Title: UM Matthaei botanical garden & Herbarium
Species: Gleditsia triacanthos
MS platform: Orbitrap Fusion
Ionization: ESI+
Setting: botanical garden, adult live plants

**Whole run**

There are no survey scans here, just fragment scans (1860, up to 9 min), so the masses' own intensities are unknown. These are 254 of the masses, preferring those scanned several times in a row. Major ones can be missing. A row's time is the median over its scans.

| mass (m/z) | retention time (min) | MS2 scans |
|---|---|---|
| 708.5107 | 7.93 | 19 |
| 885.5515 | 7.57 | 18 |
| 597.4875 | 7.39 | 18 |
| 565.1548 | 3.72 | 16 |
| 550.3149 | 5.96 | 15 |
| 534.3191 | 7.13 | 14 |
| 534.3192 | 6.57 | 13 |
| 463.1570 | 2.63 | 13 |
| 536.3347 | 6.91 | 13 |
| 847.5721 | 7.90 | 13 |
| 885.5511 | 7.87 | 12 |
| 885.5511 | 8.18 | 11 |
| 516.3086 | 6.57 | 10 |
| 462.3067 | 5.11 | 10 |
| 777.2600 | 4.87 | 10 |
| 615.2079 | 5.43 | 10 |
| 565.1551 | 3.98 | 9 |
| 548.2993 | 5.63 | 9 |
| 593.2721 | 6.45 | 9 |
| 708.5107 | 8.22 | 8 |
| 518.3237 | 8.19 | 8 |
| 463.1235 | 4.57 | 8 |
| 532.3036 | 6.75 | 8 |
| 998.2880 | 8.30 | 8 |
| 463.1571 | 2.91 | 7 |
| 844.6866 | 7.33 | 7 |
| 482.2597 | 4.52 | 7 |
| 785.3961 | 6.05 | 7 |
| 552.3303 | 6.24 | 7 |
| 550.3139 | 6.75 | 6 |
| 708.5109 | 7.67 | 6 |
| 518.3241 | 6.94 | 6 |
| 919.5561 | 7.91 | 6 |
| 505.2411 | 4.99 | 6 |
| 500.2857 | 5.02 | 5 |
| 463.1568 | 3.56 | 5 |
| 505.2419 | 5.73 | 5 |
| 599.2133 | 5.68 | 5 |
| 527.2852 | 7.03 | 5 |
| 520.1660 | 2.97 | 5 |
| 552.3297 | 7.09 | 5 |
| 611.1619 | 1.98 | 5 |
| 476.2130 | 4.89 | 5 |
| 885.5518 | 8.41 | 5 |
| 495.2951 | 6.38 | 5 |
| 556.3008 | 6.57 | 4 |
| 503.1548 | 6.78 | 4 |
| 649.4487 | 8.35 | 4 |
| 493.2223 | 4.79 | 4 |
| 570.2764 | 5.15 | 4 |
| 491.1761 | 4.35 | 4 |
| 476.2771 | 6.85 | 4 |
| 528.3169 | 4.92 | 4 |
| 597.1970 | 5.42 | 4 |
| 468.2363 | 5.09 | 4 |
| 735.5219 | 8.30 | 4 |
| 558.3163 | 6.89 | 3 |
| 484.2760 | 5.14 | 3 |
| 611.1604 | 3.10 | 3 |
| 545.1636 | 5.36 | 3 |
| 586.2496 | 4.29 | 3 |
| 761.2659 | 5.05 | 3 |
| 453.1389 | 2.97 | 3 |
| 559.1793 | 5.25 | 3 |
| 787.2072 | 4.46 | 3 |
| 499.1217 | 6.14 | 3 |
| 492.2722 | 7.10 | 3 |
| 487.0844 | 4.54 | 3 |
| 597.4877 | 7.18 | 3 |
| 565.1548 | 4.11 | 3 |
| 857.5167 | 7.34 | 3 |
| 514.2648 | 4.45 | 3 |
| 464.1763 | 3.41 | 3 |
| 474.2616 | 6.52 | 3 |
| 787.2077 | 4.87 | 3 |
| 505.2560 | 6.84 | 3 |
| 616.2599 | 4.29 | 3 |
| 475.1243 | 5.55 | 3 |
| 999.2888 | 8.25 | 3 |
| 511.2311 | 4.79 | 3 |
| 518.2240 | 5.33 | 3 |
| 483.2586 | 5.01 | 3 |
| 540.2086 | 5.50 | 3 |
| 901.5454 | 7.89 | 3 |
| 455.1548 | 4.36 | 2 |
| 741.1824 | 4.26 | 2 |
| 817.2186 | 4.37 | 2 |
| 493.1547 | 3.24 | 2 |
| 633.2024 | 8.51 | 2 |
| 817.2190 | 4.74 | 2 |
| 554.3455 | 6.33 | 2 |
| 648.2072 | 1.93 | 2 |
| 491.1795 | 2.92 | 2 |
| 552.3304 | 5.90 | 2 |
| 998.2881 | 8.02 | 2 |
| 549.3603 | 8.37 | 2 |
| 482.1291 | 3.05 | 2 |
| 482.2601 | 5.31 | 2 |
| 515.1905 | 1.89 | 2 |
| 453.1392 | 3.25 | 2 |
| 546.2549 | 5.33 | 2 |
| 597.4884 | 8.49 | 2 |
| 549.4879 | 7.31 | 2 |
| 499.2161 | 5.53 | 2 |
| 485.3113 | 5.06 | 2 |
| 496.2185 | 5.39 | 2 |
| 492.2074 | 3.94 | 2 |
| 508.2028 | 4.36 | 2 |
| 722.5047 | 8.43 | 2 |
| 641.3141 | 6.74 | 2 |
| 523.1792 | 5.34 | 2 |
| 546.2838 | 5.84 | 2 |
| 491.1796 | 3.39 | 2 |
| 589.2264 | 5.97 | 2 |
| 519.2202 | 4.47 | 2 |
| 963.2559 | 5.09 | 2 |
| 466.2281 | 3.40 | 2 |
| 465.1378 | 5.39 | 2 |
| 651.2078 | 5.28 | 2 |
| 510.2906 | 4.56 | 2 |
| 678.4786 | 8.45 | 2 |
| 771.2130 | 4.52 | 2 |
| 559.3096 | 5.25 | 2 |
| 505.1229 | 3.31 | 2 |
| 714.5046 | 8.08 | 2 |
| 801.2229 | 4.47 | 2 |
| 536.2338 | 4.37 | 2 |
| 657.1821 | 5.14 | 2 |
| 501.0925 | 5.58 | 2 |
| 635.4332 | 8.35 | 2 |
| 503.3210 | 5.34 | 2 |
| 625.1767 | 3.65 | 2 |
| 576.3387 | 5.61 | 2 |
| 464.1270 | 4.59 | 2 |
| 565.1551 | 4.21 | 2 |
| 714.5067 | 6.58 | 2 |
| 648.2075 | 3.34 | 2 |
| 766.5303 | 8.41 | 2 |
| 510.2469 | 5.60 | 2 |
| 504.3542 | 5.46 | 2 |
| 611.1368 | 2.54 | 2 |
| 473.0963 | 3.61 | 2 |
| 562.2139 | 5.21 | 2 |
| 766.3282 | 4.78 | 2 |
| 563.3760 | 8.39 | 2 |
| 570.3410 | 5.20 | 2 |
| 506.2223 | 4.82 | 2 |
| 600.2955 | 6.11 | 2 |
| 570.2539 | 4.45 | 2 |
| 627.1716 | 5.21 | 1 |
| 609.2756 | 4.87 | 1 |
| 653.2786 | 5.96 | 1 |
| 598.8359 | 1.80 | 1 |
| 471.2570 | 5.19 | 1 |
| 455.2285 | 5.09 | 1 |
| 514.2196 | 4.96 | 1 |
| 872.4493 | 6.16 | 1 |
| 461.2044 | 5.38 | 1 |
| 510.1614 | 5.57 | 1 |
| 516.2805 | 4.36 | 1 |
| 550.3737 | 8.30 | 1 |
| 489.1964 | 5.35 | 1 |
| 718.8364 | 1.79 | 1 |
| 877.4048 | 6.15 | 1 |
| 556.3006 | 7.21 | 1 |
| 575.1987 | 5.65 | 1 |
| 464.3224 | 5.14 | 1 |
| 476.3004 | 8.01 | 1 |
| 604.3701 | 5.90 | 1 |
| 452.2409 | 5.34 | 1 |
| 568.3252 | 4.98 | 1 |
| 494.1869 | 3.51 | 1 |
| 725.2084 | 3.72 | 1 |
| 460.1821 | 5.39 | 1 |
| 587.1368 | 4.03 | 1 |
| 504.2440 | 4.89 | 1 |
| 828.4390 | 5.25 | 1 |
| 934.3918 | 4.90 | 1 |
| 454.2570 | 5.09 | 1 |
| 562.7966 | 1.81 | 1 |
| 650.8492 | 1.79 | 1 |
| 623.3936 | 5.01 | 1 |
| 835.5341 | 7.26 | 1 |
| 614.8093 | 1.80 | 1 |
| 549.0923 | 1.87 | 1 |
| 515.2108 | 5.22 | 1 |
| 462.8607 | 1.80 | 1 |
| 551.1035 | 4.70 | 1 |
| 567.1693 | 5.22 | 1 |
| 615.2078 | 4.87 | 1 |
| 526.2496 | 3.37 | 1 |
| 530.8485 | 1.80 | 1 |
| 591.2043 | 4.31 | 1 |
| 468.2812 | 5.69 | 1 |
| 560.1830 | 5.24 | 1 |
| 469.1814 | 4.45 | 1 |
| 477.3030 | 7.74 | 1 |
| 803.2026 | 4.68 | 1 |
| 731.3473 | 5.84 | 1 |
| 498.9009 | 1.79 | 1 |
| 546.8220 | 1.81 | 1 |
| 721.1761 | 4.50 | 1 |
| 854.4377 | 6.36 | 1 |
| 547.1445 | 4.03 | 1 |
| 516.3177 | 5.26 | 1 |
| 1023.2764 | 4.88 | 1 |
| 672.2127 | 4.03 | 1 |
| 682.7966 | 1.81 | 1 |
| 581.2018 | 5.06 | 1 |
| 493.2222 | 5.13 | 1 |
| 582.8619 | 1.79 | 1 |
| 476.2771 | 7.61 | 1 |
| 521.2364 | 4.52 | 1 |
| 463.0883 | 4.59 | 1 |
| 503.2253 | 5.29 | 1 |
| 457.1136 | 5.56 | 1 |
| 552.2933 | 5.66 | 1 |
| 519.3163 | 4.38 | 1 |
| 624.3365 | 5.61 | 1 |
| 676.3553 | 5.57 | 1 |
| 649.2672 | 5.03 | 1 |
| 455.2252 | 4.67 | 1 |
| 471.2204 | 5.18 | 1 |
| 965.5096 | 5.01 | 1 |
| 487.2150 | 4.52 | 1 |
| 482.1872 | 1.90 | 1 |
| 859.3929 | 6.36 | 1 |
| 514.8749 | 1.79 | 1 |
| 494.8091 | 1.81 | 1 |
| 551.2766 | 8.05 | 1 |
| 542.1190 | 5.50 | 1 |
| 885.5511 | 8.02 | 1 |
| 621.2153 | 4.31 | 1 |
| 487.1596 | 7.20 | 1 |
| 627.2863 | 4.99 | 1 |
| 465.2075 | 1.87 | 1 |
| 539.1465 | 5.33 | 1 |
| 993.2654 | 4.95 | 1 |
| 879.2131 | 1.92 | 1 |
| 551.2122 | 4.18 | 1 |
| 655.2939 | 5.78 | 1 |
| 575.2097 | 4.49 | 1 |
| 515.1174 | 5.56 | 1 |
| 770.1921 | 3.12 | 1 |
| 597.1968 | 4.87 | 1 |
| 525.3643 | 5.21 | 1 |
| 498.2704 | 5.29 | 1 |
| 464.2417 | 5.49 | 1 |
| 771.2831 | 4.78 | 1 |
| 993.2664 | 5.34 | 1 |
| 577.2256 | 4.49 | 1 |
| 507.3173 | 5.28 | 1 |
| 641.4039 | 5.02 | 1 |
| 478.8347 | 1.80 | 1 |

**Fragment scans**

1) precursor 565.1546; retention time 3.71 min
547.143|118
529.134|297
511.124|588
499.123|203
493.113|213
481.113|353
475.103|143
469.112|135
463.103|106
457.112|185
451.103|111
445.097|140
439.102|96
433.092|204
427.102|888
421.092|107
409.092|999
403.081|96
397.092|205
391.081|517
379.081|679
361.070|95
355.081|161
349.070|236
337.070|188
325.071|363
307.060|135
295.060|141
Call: Losses: H4O2 (two waters) to 529.134. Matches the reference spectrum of Isoschaftoside. Formula C26H28O14, ion [M+H]+, structure c1(O)c(C2OCC(O)C(O)C2O)c(O)c2c(=O)cc(-c3ccc(O)cc3)oc2c1C1OC(CO)C(O)C(O)C1O. Could also be Schaftoside (O=c1cc(-c2ccc(O)cc2)oc2c(C3OCC(O)C(O)C3O)c(O)c(C3OC(CO)C(O)C(O)C3O)c(O)c12). Belongs to Flavonoids.

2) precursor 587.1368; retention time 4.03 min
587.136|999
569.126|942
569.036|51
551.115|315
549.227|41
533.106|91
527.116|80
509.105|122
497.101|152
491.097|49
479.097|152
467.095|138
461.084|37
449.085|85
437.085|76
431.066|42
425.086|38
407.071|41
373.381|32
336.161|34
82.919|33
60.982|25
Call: [M+Na]+ of C26H28O14. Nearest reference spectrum Schaftoside, O=c1cc(-c2ccc(O)cc2)oc2c(C3OCC(O)C(O)C3O)c(O)c(C3OC(CO)C(O)C(O)C3O)c(O)c12; the fit is partial, so an isomer is as likely. The isomer Isoschaftoside (O=c1cc(-c2ccc(O)cc2)oc2c(C3OC(CO)C(O)C(O)C3O)c(O)c(C3OCC(O)C(O)C3O)c(O)c12) fits about as well. Compound class: Phenylpropanoids and polyketides > Flavonoids.

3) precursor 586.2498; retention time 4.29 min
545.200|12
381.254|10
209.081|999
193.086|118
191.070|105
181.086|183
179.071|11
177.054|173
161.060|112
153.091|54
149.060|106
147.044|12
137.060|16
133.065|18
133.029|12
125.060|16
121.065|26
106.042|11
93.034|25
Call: Fragments: 209.081 C11H13O4+, 181.086 C10H13O3+, 177.054 C10H9O3+. [M+NH4]+ of C27H36O13; a weak lead is Citrusin B, COc1cc(C(O)C(CO)Oc2c(OC)cc(C=CCO)cc2OC)ccc1OC1OC(CO)C(O)C(O)C1O or something close to it. Estimated probability 0.52.
Possible structures for C27H36O13 [M+NH4]+ (probability):
  Citrusin B, COc1cc(C(O)C(CO)Oc2c(OC)cc(C=CCO)cc2OC)ccc1OC1OC(CO)C(O)C(O)C1O: 0.30
  Guaiacylglycerol beta-sinapyl ether 7-O-glucoside, COc1cc(C(OC2OC(CO)C(O)C(O)C2O)C(CO)Oc2c(OC)cc(C=CCO)cc2OC)ccc1O: 0.11
  COc1cc(C(O)C(CO)Oc2c(OC)cc(C=CCOC3OC(CO)C(O)C(O)C3O)cc2OC)ccc1O: 0.03
  something else: 0.56

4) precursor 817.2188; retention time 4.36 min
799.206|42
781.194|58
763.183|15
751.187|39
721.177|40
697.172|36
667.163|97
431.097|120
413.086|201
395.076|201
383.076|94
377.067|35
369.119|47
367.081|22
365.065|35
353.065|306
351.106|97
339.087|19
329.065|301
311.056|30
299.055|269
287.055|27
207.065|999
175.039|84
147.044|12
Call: [M+H]+ of C38H40O20; a weak lead is 7-O-(6-sinapoylglucosyl)isoorientin, COc1cc(C=CC(=O)OCC2OC(Oc3cc4oc(-c5ccc(O)c(O)c5)cc(=O)c4c(O)c3C3OC(CO)C(O)C(O)C3O)C(O)C(O)C2O)cc(OC)c1O or something close to it. Estimated probability 0.53. Likely class: Flavonoids.
Possible structures for C38H40O20 [M+H]+ (probability):
  7-O-(6-sinapoylglucosyl)isoorientin, COc1cc(C=CC(=O)OCC2OC(Oc3cc4oc(-c5ccc(O)c(O)c5)cc(=O)c4c(O)c3C3OC(CO)C(O)C(O)C3O)C(O)C(O)C2O)cc(OC)c1O: 0.27
  something else: 0.73

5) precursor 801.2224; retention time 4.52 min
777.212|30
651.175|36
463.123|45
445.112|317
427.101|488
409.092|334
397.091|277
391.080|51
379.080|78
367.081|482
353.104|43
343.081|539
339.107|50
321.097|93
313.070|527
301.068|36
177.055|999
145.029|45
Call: isoscoparin 2''-[6-(E)-feruloylglucoside], COc1cc(C=CC(=O)OCC2OC(OC3C(c4c(O)cc5oc(-c6ccc(O)c(OC)c6)cc(=O)c5c4O)OC(CO)C(O)C3O)C(O)C(O)C2O)ccc1O or a close isomer (C38H40O19, [M+H]+). Estimated probability 0.97. Likely class: Flavonoids.

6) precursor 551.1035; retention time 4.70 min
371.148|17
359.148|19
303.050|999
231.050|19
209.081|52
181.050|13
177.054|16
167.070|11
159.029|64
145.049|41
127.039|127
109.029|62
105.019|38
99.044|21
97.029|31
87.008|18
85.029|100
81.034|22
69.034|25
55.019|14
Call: Neutral formula C24H22O15 ([M+H]+); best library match Quercetin 3-O-malonylglucoside, SMILES o1c(-c2ccc(O)c(O)c2)c(OC2OC(COC(=O)CC(=O)O)C(O)C(O)C2O)c(=O)c2c(O)cc(O)cc12. Isomers are not excluded.

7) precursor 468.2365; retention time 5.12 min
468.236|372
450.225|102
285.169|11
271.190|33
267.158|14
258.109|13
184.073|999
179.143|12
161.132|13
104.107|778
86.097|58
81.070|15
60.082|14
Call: Losses from the precursor: H2O to 450.225. Tentatively the lipid LPC 12:2;O2 (C20H38NO9P, [M+H]+). Estimated probability 0.57.

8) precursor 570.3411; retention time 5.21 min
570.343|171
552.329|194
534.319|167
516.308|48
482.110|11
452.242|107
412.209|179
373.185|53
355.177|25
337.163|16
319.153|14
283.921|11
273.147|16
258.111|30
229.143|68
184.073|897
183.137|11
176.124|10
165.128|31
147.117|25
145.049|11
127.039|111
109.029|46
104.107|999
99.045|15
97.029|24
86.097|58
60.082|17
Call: Losses from the precursor: 2 H2O to 534.319. Fragments: 552.329 C26H51NO9P+, 184.073 C5H15NO4P+, 104.107 C5H14NO+. Tentatively the lipid LPC 18:1;O3 (C26H52NO10P, [M+H]+). Estimated probability 0.92.

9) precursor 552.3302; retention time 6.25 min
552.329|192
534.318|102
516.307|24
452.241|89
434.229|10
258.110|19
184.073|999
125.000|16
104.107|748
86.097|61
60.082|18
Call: Tentatively the lipid LPC 18:2;O2 (C26H50NO9P, [M+H]+). Estimated probability 0.91.

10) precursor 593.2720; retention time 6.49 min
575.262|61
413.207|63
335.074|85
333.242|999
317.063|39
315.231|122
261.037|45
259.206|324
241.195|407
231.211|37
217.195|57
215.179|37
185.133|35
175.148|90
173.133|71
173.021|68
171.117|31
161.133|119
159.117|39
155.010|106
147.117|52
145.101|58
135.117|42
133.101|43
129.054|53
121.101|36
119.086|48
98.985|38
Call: Probably LPI 18:4, C27H45O12P, as [M+H]+. Estimated probability 0.83.

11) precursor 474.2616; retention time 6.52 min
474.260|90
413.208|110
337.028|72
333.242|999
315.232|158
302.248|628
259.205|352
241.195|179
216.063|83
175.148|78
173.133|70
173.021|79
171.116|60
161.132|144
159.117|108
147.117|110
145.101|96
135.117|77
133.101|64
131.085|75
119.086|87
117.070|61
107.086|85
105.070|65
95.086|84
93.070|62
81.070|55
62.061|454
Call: Fragments are those of a lysophosphatidylethanolamine. Mass fits LPE 18:4, C23H40NO7P, as [M+H]+.

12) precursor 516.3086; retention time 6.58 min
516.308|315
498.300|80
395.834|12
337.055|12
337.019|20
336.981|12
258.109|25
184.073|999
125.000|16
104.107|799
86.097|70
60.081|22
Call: Assigned ions: 498.300 C26H45NO6P+, 184.073 C5H15NO4P+, 104.107 C5H14NO+. Lipid: LPC 18:4 (C26H46NO7P, [M+H]+). The chain is known only by its carbons and double bonds.

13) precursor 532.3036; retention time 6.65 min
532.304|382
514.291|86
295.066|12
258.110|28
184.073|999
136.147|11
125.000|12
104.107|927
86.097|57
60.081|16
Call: Probably PC 18:3, C26H46NO8P, as [M+H]+. Estimated probability 0.74.

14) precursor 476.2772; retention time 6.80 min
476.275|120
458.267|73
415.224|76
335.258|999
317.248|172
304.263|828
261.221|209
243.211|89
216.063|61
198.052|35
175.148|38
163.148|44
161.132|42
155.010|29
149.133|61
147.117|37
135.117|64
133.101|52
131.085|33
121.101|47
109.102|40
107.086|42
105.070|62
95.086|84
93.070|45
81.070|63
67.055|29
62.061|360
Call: Fragment formulas: 335.258 C21H35O3+, 304.263 C20H34NO+, 261.221 C18H29O+, 62.061 C2H8NO+. [M+H]+ of LPE 18:3, C23H42NO7P (rule-based lipid annotation).

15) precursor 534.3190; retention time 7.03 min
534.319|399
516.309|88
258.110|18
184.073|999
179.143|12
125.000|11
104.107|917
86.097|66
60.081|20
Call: Probably PC 18:2, C26H48NO8P, as [M+H]+. Estimated probability 0.88.

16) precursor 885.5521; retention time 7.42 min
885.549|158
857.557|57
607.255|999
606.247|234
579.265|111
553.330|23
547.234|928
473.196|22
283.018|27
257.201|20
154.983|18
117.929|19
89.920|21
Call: [M+H]+ of C55H72N4O6; a weak lead is Pheophytin-b, C=Cc1c(C)c2cc3nc(c4c5[nH]c(cc6nc(cc1[nH]2)C(C=O)=C6CC)c(C)c5C(=O)C4C(=O)OC)C(CCC(=O)OCC=C(C)CCCC(C)CCCC(C)CCCC(C)C)C3C or something close to it. Estimated probability 0.67. Likely class: Tetrapyrroles and derivatives.

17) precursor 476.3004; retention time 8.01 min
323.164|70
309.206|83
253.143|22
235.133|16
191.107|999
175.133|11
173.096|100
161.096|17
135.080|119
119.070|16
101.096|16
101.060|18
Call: [M+NH4]+ of C27H38O6, probably CCCCOCCOCC(O)COc1ccc(C(C)(C)c2ccc(OCC3CO3)cc2)cc1. Estimated probability 0.78. Likely class: Benzene and substituted derivatives.
Possible structures for C27H38O6 [M+NH4]+ (probability):
  CCCCOCCOCC(O)COc1ccc(C(C)(C)c2ccc(OCC3CO3)cc2)cc1: 0.78
  something else: 0.22

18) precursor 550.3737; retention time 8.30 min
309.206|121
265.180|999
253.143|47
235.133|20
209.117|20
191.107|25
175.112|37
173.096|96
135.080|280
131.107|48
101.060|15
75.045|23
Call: [M+NH4]+ of C31H48O7; best candidate, uncertain: CCCCOCCOCC(O)COc1ccc(C(C)(C)c2ccc(OCC(O)COCCCC)cc2)cc1. Estimated probability 0.65. Likely class: Benzene and substituted derivatives.
Possible structures for C31H48O7 [M+NH4]+ (probability):
  CCCCOCCOCC(O)COc1ccc(C(C)(C)c2ccc(OCC(O)COCCCC)cc2)cc1: 0.65
  CC(C)COCCOCC(O)COc1ccc(C(C)(C)c2ccc(OCC(O)COCC(C)C)cc2)cc1 (in silico): 0.03
  something else: 0.32

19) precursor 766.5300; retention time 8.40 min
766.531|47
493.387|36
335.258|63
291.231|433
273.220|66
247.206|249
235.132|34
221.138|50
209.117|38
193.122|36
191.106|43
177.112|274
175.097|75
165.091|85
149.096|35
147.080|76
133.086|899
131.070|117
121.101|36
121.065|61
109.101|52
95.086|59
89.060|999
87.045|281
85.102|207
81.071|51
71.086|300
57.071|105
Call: [M+NH4]+ of C39H72O13; a weak lead is CCCCCCCCCc1ccc(OCCOCCOCCOCCOCCOCCOCCOCCOCCOCCOCCOCCO)cc1 or something close to it. Estimated probability 0.52.
Possible structures for C39H72O13 [M+NH4]+ (probability):
  CCCCCCCCCc1ccc(OCCOCCOCCOCCOCCOCCOCCOCCOCCOCCOCCOCCO)cc1: 0.33
  CCCCCCC(C)(C)c1ccc(OCCOCCOCCOCCOCCOCCOCCOCCOCCOCCOCCOCCO)cc1: 0.04
  something else: 0.63

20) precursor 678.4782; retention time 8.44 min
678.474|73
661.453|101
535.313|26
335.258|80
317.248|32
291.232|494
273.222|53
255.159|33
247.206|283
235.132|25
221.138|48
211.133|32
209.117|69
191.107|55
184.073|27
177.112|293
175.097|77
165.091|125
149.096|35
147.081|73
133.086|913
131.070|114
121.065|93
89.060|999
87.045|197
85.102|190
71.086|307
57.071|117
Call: Losses from the precursor: NH3 to 661.453. Assigned product ions: 291.232 C19H31O2+, 133.086 C6H13O3+, 89.060 C4H9O2+. [M+NH4]+ of C35H64O11; a weak lead is CCCCCCCCCc1ccc(OCCOCCOCCOCCOCCOCCOCCOCCOCCOCCO)cc1 or something close to it. Estimated probability 0.52. Likely class: Phenol ethers.
Possible structures for C35H64O11 [M+NH4]+ (probability):
  CCCCCCCCCc1ccc(OCCOCCOCCOCCOCCOCCOCCOCCOCCOCCO)cc1: 0.18
  CCCCCCC(C)(C)c1ccc(OCCOCCOCCOCCOCCOCCOCCOCCOCCOCCO)cc1: 0.14
  CC(C)CC(C)CC(C)c1ccc(OCCOCCOCCOCCOCCOCCOCCOCCOCCOCCO)cc1: 0.06
  something else: 0.62

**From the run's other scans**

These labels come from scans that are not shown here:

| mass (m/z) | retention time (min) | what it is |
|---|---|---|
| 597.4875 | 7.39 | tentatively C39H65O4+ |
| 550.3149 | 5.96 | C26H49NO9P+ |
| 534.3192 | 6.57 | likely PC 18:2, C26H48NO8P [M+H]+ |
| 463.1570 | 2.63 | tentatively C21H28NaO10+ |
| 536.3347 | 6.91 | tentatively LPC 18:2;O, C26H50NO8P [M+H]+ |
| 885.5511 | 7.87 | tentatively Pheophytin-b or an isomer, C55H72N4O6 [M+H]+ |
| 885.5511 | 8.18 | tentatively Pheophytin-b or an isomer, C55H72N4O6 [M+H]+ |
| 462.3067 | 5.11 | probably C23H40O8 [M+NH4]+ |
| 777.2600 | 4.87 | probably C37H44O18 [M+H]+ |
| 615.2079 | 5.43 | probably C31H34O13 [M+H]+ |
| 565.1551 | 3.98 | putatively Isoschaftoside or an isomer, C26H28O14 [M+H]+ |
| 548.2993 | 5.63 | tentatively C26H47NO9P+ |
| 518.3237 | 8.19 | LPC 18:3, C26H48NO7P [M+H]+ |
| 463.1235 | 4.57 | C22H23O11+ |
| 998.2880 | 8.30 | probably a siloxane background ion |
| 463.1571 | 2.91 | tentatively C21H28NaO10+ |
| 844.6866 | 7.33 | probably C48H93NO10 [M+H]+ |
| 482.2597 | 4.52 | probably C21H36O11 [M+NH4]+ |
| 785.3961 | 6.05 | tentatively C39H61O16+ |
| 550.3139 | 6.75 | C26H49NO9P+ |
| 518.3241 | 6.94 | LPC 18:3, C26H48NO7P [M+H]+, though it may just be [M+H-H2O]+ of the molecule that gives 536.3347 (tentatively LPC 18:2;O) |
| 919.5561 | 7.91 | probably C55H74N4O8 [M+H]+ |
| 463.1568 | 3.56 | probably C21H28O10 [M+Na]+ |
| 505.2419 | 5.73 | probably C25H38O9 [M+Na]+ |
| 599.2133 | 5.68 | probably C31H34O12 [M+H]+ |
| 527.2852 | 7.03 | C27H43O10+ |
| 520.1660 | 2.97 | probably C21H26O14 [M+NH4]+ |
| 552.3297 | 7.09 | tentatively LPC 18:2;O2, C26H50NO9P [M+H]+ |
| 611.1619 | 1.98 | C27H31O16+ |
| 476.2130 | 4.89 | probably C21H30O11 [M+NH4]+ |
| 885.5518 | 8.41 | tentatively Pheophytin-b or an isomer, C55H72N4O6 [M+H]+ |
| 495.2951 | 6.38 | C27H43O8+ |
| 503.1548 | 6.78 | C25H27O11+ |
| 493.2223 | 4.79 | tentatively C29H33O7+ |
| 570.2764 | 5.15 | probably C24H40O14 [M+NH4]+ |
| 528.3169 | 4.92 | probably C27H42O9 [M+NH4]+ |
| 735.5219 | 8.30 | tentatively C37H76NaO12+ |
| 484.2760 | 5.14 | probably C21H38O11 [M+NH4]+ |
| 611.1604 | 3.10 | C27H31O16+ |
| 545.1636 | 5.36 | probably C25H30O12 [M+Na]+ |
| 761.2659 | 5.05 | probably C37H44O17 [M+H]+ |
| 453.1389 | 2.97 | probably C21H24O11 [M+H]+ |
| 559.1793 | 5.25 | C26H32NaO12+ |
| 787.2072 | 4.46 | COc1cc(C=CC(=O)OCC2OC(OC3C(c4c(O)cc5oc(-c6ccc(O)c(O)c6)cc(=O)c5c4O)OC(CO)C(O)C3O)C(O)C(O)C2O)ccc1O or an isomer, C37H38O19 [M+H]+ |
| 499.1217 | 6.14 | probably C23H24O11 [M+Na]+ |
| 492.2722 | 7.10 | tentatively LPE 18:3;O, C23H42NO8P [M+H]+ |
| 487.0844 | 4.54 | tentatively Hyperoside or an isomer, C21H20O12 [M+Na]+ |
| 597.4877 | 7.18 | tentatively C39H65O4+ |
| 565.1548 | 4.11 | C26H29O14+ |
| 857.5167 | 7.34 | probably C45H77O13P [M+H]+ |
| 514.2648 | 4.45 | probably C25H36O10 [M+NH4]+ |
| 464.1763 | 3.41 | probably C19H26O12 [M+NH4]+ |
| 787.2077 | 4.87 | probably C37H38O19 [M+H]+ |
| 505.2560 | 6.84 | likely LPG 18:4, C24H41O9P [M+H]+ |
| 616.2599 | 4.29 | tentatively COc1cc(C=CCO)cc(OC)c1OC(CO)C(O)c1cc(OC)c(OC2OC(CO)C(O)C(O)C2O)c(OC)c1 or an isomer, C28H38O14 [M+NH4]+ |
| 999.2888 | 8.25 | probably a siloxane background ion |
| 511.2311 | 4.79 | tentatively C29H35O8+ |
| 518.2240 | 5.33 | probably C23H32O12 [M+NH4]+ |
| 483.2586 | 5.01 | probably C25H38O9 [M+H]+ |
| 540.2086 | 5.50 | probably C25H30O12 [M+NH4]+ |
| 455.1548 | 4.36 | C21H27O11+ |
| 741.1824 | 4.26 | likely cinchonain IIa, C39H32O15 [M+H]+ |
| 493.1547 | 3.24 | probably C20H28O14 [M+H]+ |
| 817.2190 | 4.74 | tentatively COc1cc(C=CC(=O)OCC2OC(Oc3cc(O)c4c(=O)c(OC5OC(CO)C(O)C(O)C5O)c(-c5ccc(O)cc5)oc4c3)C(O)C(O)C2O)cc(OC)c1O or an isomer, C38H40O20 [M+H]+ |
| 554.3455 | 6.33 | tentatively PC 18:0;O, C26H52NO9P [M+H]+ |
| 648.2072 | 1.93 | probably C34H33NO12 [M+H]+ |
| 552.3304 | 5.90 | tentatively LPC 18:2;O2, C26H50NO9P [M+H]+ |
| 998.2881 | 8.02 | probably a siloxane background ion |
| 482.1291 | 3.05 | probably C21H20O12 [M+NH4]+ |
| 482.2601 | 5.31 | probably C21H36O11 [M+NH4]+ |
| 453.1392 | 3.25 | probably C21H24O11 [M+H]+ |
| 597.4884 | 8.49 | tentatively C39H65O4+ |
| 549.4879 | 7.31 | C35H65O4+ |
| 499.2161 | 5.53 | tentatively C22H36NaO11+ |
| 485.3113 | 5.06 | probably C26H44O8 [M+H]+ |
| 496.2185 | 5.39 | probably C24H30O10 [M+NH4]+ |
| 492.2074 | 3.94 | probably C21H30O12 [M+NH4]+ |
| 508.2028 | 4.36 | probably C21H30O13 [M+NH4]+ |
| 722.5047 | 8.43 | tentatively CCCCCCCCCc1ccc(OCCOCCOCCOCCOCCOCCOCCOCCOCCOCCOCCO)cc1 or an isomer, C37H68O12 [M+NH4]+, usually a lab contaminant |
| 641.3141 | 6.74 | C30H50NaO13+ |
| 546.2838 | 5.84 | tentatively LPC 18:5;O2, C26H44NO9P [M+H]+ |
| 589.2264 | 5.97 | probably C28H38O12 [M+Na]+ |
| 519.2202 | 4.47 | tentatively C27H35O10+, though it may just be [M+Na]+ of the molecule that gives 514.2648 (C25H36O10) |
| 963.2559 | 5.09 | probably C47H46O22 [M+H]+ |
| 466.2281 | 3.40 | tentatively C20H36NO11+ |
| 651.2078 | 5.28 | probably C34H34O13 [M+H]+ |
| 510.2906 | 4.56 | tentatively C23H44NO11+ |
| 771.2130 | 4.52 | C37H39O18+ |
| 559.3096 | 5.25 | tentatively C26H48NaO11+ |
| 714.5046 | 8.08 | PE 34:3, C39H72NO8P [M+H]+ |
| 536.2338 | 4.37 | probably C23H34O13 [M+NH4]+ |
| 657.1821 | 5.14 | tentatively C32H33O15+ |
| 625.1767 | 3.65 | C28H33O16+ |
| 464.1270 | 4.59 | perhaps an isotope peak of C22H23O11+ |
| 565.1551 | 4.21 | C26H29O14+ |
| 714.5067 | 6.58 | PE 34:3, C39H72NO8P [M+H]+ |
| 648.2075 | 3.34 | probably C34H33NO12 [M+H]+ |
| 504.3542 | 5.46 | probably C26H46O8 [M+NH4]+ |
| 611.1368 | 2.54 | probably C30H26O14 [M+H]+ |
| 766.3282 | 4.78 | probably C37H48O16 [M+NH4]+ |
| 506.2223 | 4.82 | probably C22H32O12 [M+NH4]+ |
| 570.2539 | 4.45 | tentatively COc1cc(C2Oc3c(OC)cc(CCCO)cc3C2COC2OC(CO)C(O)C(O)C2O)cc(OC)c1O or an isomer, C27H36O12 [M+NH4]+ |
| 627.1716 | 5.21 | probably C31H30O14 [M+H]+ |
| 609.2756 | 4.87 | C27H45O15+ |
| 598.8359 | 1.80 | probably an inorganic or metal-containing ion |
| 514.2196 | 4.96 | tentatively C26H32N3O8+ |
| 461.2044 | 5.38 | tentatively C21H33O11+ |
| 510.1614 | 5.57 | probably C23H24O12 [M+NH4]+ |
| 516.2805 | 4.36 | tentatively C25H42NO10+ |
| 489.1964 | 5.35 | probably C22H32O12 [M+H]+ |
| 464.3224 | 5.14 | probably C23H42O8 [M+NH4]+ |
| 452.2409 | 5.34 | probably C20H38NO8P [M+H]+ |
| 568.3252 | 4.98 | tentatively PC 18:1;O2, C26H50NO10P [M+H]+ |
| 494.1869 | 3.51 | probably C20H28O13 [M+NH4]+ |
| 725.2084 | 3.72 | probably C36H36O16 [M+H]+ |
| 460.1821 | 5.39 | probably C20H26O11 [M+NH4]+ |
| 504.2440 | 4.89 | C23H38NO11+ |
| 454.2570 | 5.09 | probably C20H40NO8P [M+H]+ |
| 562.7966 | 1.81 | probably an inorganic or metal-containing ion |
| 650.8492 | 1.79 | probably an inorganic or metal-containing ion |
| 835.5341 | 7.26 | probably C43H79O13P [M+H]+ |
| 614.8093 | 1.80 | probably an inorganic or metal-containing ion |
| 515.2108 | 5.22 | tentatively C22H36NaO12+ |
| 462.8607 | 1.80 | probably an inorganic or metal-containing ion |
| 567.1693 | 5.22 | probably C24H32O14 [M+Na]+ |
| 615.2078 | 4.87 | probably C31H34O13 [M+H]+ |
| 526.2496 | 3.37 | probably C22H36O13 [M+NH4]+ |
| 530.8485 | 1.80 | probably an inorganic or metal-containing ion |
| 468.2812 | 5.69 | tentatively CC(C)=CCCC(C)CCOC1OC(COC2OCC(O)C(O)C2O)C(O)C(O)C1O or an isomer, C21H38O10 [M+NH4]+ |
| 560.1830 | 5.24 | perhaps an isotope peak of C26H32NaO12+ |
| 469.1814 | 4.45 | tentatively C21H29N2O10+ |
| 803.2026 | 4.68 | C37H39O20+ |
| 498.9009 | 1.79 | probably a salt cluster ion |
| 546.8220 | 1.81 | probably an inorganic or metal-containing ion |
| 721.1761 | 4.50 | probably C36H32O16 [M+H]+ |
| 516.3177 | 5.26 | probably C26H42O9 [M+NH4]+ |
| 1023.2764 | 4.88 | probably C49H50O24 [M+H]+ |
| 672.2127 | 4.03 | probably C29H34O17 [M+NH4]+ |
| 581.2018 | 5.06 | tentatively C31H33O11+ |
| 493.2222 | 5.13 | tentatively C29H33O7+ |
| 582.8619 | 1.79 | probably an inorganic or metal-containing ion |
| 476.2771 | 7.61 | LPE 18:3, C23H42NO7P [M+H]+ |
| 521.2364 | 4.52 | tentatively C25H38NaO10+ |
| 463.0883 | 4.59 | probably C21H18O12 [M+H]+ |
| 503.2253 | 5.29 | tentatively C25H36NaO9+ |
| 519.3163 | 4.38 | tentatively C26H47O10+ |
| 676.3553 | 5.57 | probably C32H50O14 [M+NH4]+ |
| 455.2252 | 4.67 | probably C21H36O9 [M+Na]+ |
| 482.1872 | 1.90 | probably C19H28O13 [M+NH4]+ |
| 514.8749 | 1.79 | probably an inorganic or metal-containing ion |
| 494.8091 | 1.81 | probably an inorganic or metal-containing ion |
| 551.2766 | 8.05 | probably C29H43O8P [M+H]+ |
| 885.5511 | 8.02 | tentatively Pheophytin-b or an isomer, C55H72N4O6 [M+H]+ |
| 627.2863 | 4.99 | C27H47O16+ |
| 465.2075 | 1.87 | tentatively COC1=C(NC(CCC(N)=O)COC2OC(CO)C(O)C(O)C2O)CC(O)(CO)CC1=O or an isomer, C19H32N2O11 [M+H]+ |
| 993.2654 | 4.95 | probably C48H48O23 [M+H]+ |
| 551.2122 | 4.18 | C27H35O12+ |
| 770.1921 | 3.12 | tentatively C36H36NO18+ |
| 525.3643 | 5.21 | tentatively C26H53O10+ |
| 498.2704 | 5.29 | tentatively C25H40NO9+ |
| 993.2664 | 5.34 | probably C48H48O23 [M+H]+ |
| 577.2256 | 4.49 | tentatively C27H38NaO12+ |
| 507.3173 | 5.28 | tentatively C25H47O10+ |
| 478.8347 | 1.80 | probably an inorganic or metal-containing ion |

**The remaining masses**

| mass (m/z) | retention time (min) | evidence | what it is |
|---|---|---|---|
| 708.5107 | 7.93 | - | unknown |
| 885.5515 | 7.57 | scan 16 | tentatively Pheophytin-b or an isomer, C55H72N4O6 [M+H]+ |
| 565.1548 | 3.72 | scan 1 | putatively Isoschaftoside or an isomer, C26H28O14 [M+H]+ |
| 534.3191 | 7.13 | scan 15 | likely PC 18:2, C26H48NO8P [M+H]+ |
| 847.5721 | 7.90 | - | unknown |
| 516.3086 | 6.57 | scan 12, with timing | LPC 18:4, C26H46NO7P [M+H]+, though it may just be [M+H-H2O]+ of the molecule that gives 534.3192 (likely PC 18:2) |
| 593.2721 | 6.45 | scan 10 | likely LPI 18:4, C27H45O12P [M+H]+ |
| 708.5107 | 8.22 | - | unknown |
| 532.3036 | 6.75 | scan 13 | likely PC 18:3, C26H46NO8P [M+H]+ |
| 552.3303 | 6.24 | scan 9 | tentatively LPC 18:2;O2, C26H50NO9P [M+H]+ |
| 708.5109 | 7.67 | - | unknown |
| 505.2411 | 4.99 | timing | probably [M+Na]+ of the molecule that gives 483.2586 (C25H38O9) |
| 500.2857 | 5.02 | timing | probably [M+NH4]+ of the molecule that gives 483.2586 (C25H38O9) |
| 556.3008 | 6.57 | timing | probably [M+Na]+ of the molecule that gives 534.3192 (likely PC 18:2) |
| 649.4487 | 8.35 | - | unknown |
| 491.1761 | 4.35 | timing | probably [M+H]+ of the molecule that gives 508.2028 (C21H30O13) |
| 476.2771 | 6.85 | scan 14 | LPE 18:3, C23H42NO7P [M+H]+ |
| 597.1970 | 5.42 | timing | probably [M+H-H2O]+ of the molecule that gives 615.2079 (C31H34O13) |
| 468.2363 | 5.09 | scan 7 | tentatively LPC 12:2;O2, C20H38NO9P [M+H]+ |
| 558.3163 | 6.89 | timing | probably [M+Na]+ of the molecule that gives 536.3347 (tentatively LPC 18:2;O) |
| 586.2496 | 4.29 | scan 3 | tentatively Citrusin B or an isomer, C27H36O13 [M+NH4]+ |
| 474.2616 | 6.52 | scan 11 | LPE 18:4, C23H40NO7P [M+H]+ |
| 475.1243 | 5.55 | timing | probably [M+H-H2O]+ of the molecule that gives 510.1614 (C23H24O12) |
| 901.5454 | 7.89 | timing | probably [M+H-H2O]+ of the molecule that gives 919.5561 (C55H74N4O8) |
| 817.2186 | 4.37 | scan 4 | tentatively 7-O-(6-sinapoylglucosyl)isoorientin or an isomer, C38H40O20 [M+H]+ |
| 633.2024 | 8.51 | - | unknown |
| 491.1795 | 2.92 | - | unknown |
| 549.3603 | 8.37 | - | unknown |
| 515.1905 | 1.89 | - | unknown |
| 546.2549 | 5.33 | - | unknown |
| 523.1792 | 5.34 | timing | probably [M+Na]+ of the molecule that gives 518.2240 (C23H32O12) |
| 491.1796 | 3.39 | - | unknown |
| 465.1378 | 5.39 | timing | probably [M+Na]+ of the molecule that gives 460.1821 (C20H26O11) |
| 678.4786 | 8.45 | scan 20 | tentatively CCCCCCCCCc1ccc(OCCOCCOCCOCCOCCOCCOCCOCCOCCOCCO)cc1 or an isomer, C35H64O11 [M+NH4]+, usually a lab contaminant |
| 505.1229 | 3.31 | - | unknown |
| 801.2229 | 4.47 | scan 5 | isoscoparin 2''-[6-(E)-feruloylglucoside] or an isomer, C38H40O19 [M+H]+ |
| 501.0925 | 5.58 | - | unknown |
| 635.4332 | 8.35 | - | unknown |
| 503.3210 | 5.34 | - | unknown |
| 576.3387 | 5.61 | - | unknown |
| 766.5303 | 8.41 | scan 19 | tentatively CCCCCCCCCc1ccc(OCCOCCOCCOCCOCCOCCOCCOCCOCCOCCOCCOCCO)cc1 or an isomer, C39H72O13 [M+NH4]+, usually a lab contaminant |
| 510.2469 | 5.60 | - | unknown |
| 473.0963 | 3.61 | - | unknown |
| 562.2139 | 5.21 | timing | probably [M+NH4]+ of the molecule that gives 567.1693 (C24H32O14) |
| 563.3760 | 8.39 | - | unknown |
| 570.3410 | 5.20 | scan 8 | tentatively LPC 18:1;O3, C26H52NO10P [M+H]+ |
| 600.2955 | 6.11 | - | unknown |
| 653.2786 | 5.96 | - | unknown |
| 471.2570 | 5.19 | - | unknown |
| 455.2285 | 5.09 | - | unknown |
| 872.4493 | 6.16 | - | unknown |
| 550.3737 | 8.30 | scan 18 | tentatively CCCCOCCOCC(O)COc1ccc(C(C)(C)c2ccc(OCC(O)COCCCC)cc2)cc1, C31H48O7 [M+NH4]+, usually a lab contaminant |
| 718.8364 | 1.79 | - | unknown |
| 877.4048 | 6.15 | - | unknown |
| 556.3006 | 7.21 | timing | probably [M+Na]+ of the molecule that gives 534.3191 (likely PC 18:2) |
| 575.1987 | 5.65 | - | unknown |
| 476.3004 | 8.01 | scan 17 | likely CCCCOCCOCC(O)COc1ccc(C(C)(C)c2ccc(OCC3CO3)cc2)cc1, C27H38O6 [M+NH4]+, usually a lab contaminant |
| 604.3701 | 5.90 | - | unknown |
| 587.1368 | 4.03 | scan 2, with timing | tentatively Schaftoside or an isomer, C26H28O14 [M+Na]+, though it may just be [M+Na]+ of the molecule that gives 565.1551 (putatively Isoschaftoside or an isomer) |
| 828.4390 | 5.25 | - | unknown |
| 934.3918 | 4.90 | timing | probably [2M+NH4]+ of the molecule that gives 476.2130 (C21H30O11) |
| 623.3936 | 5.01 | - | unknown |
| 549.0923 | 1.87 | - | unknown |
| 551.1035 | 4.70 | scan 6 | putatively Quercetin 3-O-malonylglucoside or an isomer, C24H22O15 [M+H]+ |
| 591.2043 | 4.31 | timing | probably [M+Na]+ of the molecule that gives 586.2496 (tentatively Citrusin B or an isomer) |
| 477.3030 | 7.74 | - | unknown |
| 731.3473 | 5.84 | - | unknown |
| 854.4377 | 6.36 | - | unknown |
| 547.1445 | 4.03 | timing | probably [M+H-H2O]+ of the molecule that gives 565.1551 (putatively Isoschaftoside or an isomer) |
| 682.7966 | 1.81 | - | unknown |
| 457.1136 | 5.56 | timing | probably [M+H-2H2O]+ of the molecule that gives 510.1614 (C23H24O12) |
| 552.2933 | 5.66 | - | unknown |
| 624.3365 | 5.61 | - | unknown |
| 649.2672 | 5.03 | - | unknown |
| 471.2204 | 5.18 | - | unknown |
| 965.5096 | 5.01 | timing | probably [2M+H]+ of the molecule that gives 483.2586 (C25H38O9) |
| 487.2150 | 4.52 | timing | probably [M+Na]+ of the molecule that gives 482.2597 (C21H36O11) |
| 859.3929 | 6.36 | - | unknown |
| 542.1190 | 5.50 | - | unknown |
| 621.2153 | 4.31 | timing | probably [M+Na]+ of the molecule that gives 616.2599 (C28H38O14) |
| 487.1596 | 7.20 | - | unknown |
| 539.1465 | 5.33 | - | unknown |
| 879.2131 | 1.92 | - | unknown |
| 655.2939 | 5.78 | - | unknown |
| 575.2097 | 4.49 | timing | probably [M+Na]+ of the molecule that gives 570.2539 (C27H36O12) |
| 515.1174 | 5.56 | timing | probably [M+Na]+ of the molecule that gives 510.1614 (C23H24O12) |
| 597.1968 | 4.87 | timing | probably [M+H-H2O]+ of the molecule that gives 615.2078 (C31H34O13) |
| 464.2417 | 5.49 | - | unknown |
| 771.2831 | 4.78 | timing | probably [M+Na]+ of the molecule that gives 766.3282 (C37H48O16) |
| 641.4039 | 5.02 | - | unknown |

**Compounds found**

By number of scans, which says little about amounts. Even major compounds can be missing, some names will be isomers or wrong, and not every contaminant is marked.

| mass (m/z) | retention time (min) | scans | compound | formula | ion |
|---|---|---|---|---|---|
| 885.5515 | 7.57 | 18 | tentatively Pheophytin-b or an isomer | C55H72N4O6 | [M+H]+ |
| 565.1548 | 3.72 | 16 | putatively Isoschaftoside or an isomer | C26H28O14 | [M+H]+ |
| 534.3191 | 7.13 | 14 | likely PC 18:2 | C26H48NO8P | [M+H]+ |
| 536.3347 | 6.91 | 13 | tentatively LPC 18:2;O | C26H50NO8P | [M+H]+ |
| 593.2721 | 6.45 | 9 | likely LPI 18:4 | C27H45O12P | [M+H]+ |
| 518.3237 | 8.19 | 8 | LPC 18:3 | C26H48NO7P | [M+H]+ |
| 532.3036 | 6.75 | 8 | likely PC 18:3 | C26H46NO8P | [M+H]+ |
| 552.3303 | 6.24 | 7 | tentatively LPC 18:2;O2 | C26H50NO9P | [M+H]+ |
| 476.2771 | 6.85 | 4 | LPE 18:3 | C23H42NO7P | [M+H]+ |
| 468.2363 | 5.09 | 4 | tentatively LPC 12:2;O2 | C20H38NO9P | [M+H]+ |
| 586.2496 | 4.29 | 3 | tentatively Citrusin B or an isomer | C27H36O13 | [M+NH4]+ |
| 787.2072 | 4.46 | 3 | COc1cc(C=CC(=O)OCC2OC(OC3C(c4c(O)cc5oc(-c6ccc(O)c(O)c6)cc(=O)c5c4O)OC(CO)C(O)C3O)C(O)C(O)C2O)ccc1O or an isomer | C37H38O19 | [M+H]+ |
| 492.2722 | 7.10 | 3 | tentatively LPE 18:3;O | C23H42NO8P | [M+H]+ |
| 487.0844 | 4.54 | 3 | tentatively Hyperoside or an isomer | C21H20O12 | [M+Na]+ |
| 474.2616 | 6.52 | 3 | LPE 18:4 | C23H40NO7P | [M+H]+ |
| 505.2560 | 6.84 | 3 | likely LPG 18:4 | C24H41O9P | [M+H]+ |
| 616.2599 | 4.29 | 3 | tentatively COc1cc(C=CCO)cc(OC)c1OC(CO)C(O)c1cc(OC)c(OC2OC(CO)C(O)C(O)C2O)c(OC)c1 or an isomer | C28H38O14 | [M+NH4]+ |
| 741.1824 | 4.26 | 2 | likely cinchonain IIa | C39H32O15 | [M+H]+ |
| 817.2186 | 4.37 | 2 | tentatively 7-O-(6-sinapoylglucosyl)isoorientin or an isomer | C38H40O20 | [M+H]+ |
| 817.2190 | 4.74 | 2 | tentatively COc1cc(C=CC(=O)OCC2OC(Oc3cc(O)c4c(=O)c(OC5OC(CO)C(O)C(O)C5O)c(-c5ccc(O)cc5)oc4c3)C(O)C(O)C2O)cc(OC)c1O or an isomer | C38H40O20 | [M+H]+ |
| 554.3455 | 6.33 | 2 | tentatively PC 18:0;O | C26H52NO9P | [M+H]+ |
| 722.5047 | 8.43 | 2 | tentatively CCCCCCCCCc1ccc(OCCOCCOCCOCCOCCOCCOCCOCCOCCOCCOCCO)cc1 or an isomer, usually a lab contaminant | C37H68O12 | [M+NH4]+ |
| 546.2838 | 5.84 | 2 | tentatively LPC 18:5;O2 | C26H44NO9P | [M+H]+ |
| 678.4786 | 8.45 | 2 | tentatively CCCCCCCCCc1ccc(OCCOCCOCCOCCOCCOCCOCCOCCOCCOCCO)cc1 or an isomer, usually a lab contaminant | C35H64O11 | [M+NH4]+ |
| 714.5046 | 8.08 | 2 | PE 34:3 | C39H72NO8P | [M+H]+ |
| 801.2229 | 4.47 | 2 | isoscoparin 2''-[6-(E)-feruloylglucoside] or an isomer | C38H40O19 | [M+H]+ |
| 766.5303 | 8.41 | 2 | tentatively CCCCCCCCCc1ccc(OCCOCCOCCOCCOCCOCCOCCOCCOCCOCCOCCOCCO)cc1 or an isomer, usually a lab contaminant | C39H72O13 | [M+NH4]+ |
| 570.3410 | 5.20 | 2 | tentatively LPC 18:1;O3 | C26H52NO10P | [M+H]+ |
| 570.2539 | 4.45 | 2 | tentatively COc1cc(C2Oc3c(OC)cc(CCCO)cc3C2COC2OC(CO)C(O)C(O)C2O)cc(OC)c1O or an isomer | C27H36O12 | [M+NH4]+ |
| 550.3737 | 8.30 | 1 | tentatively CCCCOCCOCC(O)COc1ccc(C(C)(C)c2ccc(OCC(O)COCCCC)cc2)cc1, usually a lab contaminant | C31H48O7 | [M+NH4]+ |
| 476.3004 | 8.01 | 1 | likely CCCCOCCOCC(O)COc1ccc(C(C)(C)c2ccc(OCC3CO3)cc2)cc1, usually a lab contaminant | C27H38O6 | [M+NH4]+ |
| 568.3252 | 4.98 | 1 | tentatively PC 18:1;O2 | C26H50NO10P | [M+H]+ |
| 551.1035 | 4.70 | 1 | putatively Quercetin 3-O-malonylglucoside or an isomer | C24H22O15 | [M+H]+ |
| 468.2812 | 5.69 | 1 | tentatively CC(C)=CCCC(C)CCOC1OC(COC2OCC(O)C(O)C2O)C(O)C(O)C1O or an isomer | C21H38O10 | [M+NH4]+ |
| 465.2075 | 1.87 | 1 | tentatively COC1=C(NC(CCC(N)=O)COC2OC(CO)C(O)C(O)C2O)CC(O)(CO)CC1=O or an isomer | C19H32N2O11 | [M+H]+ |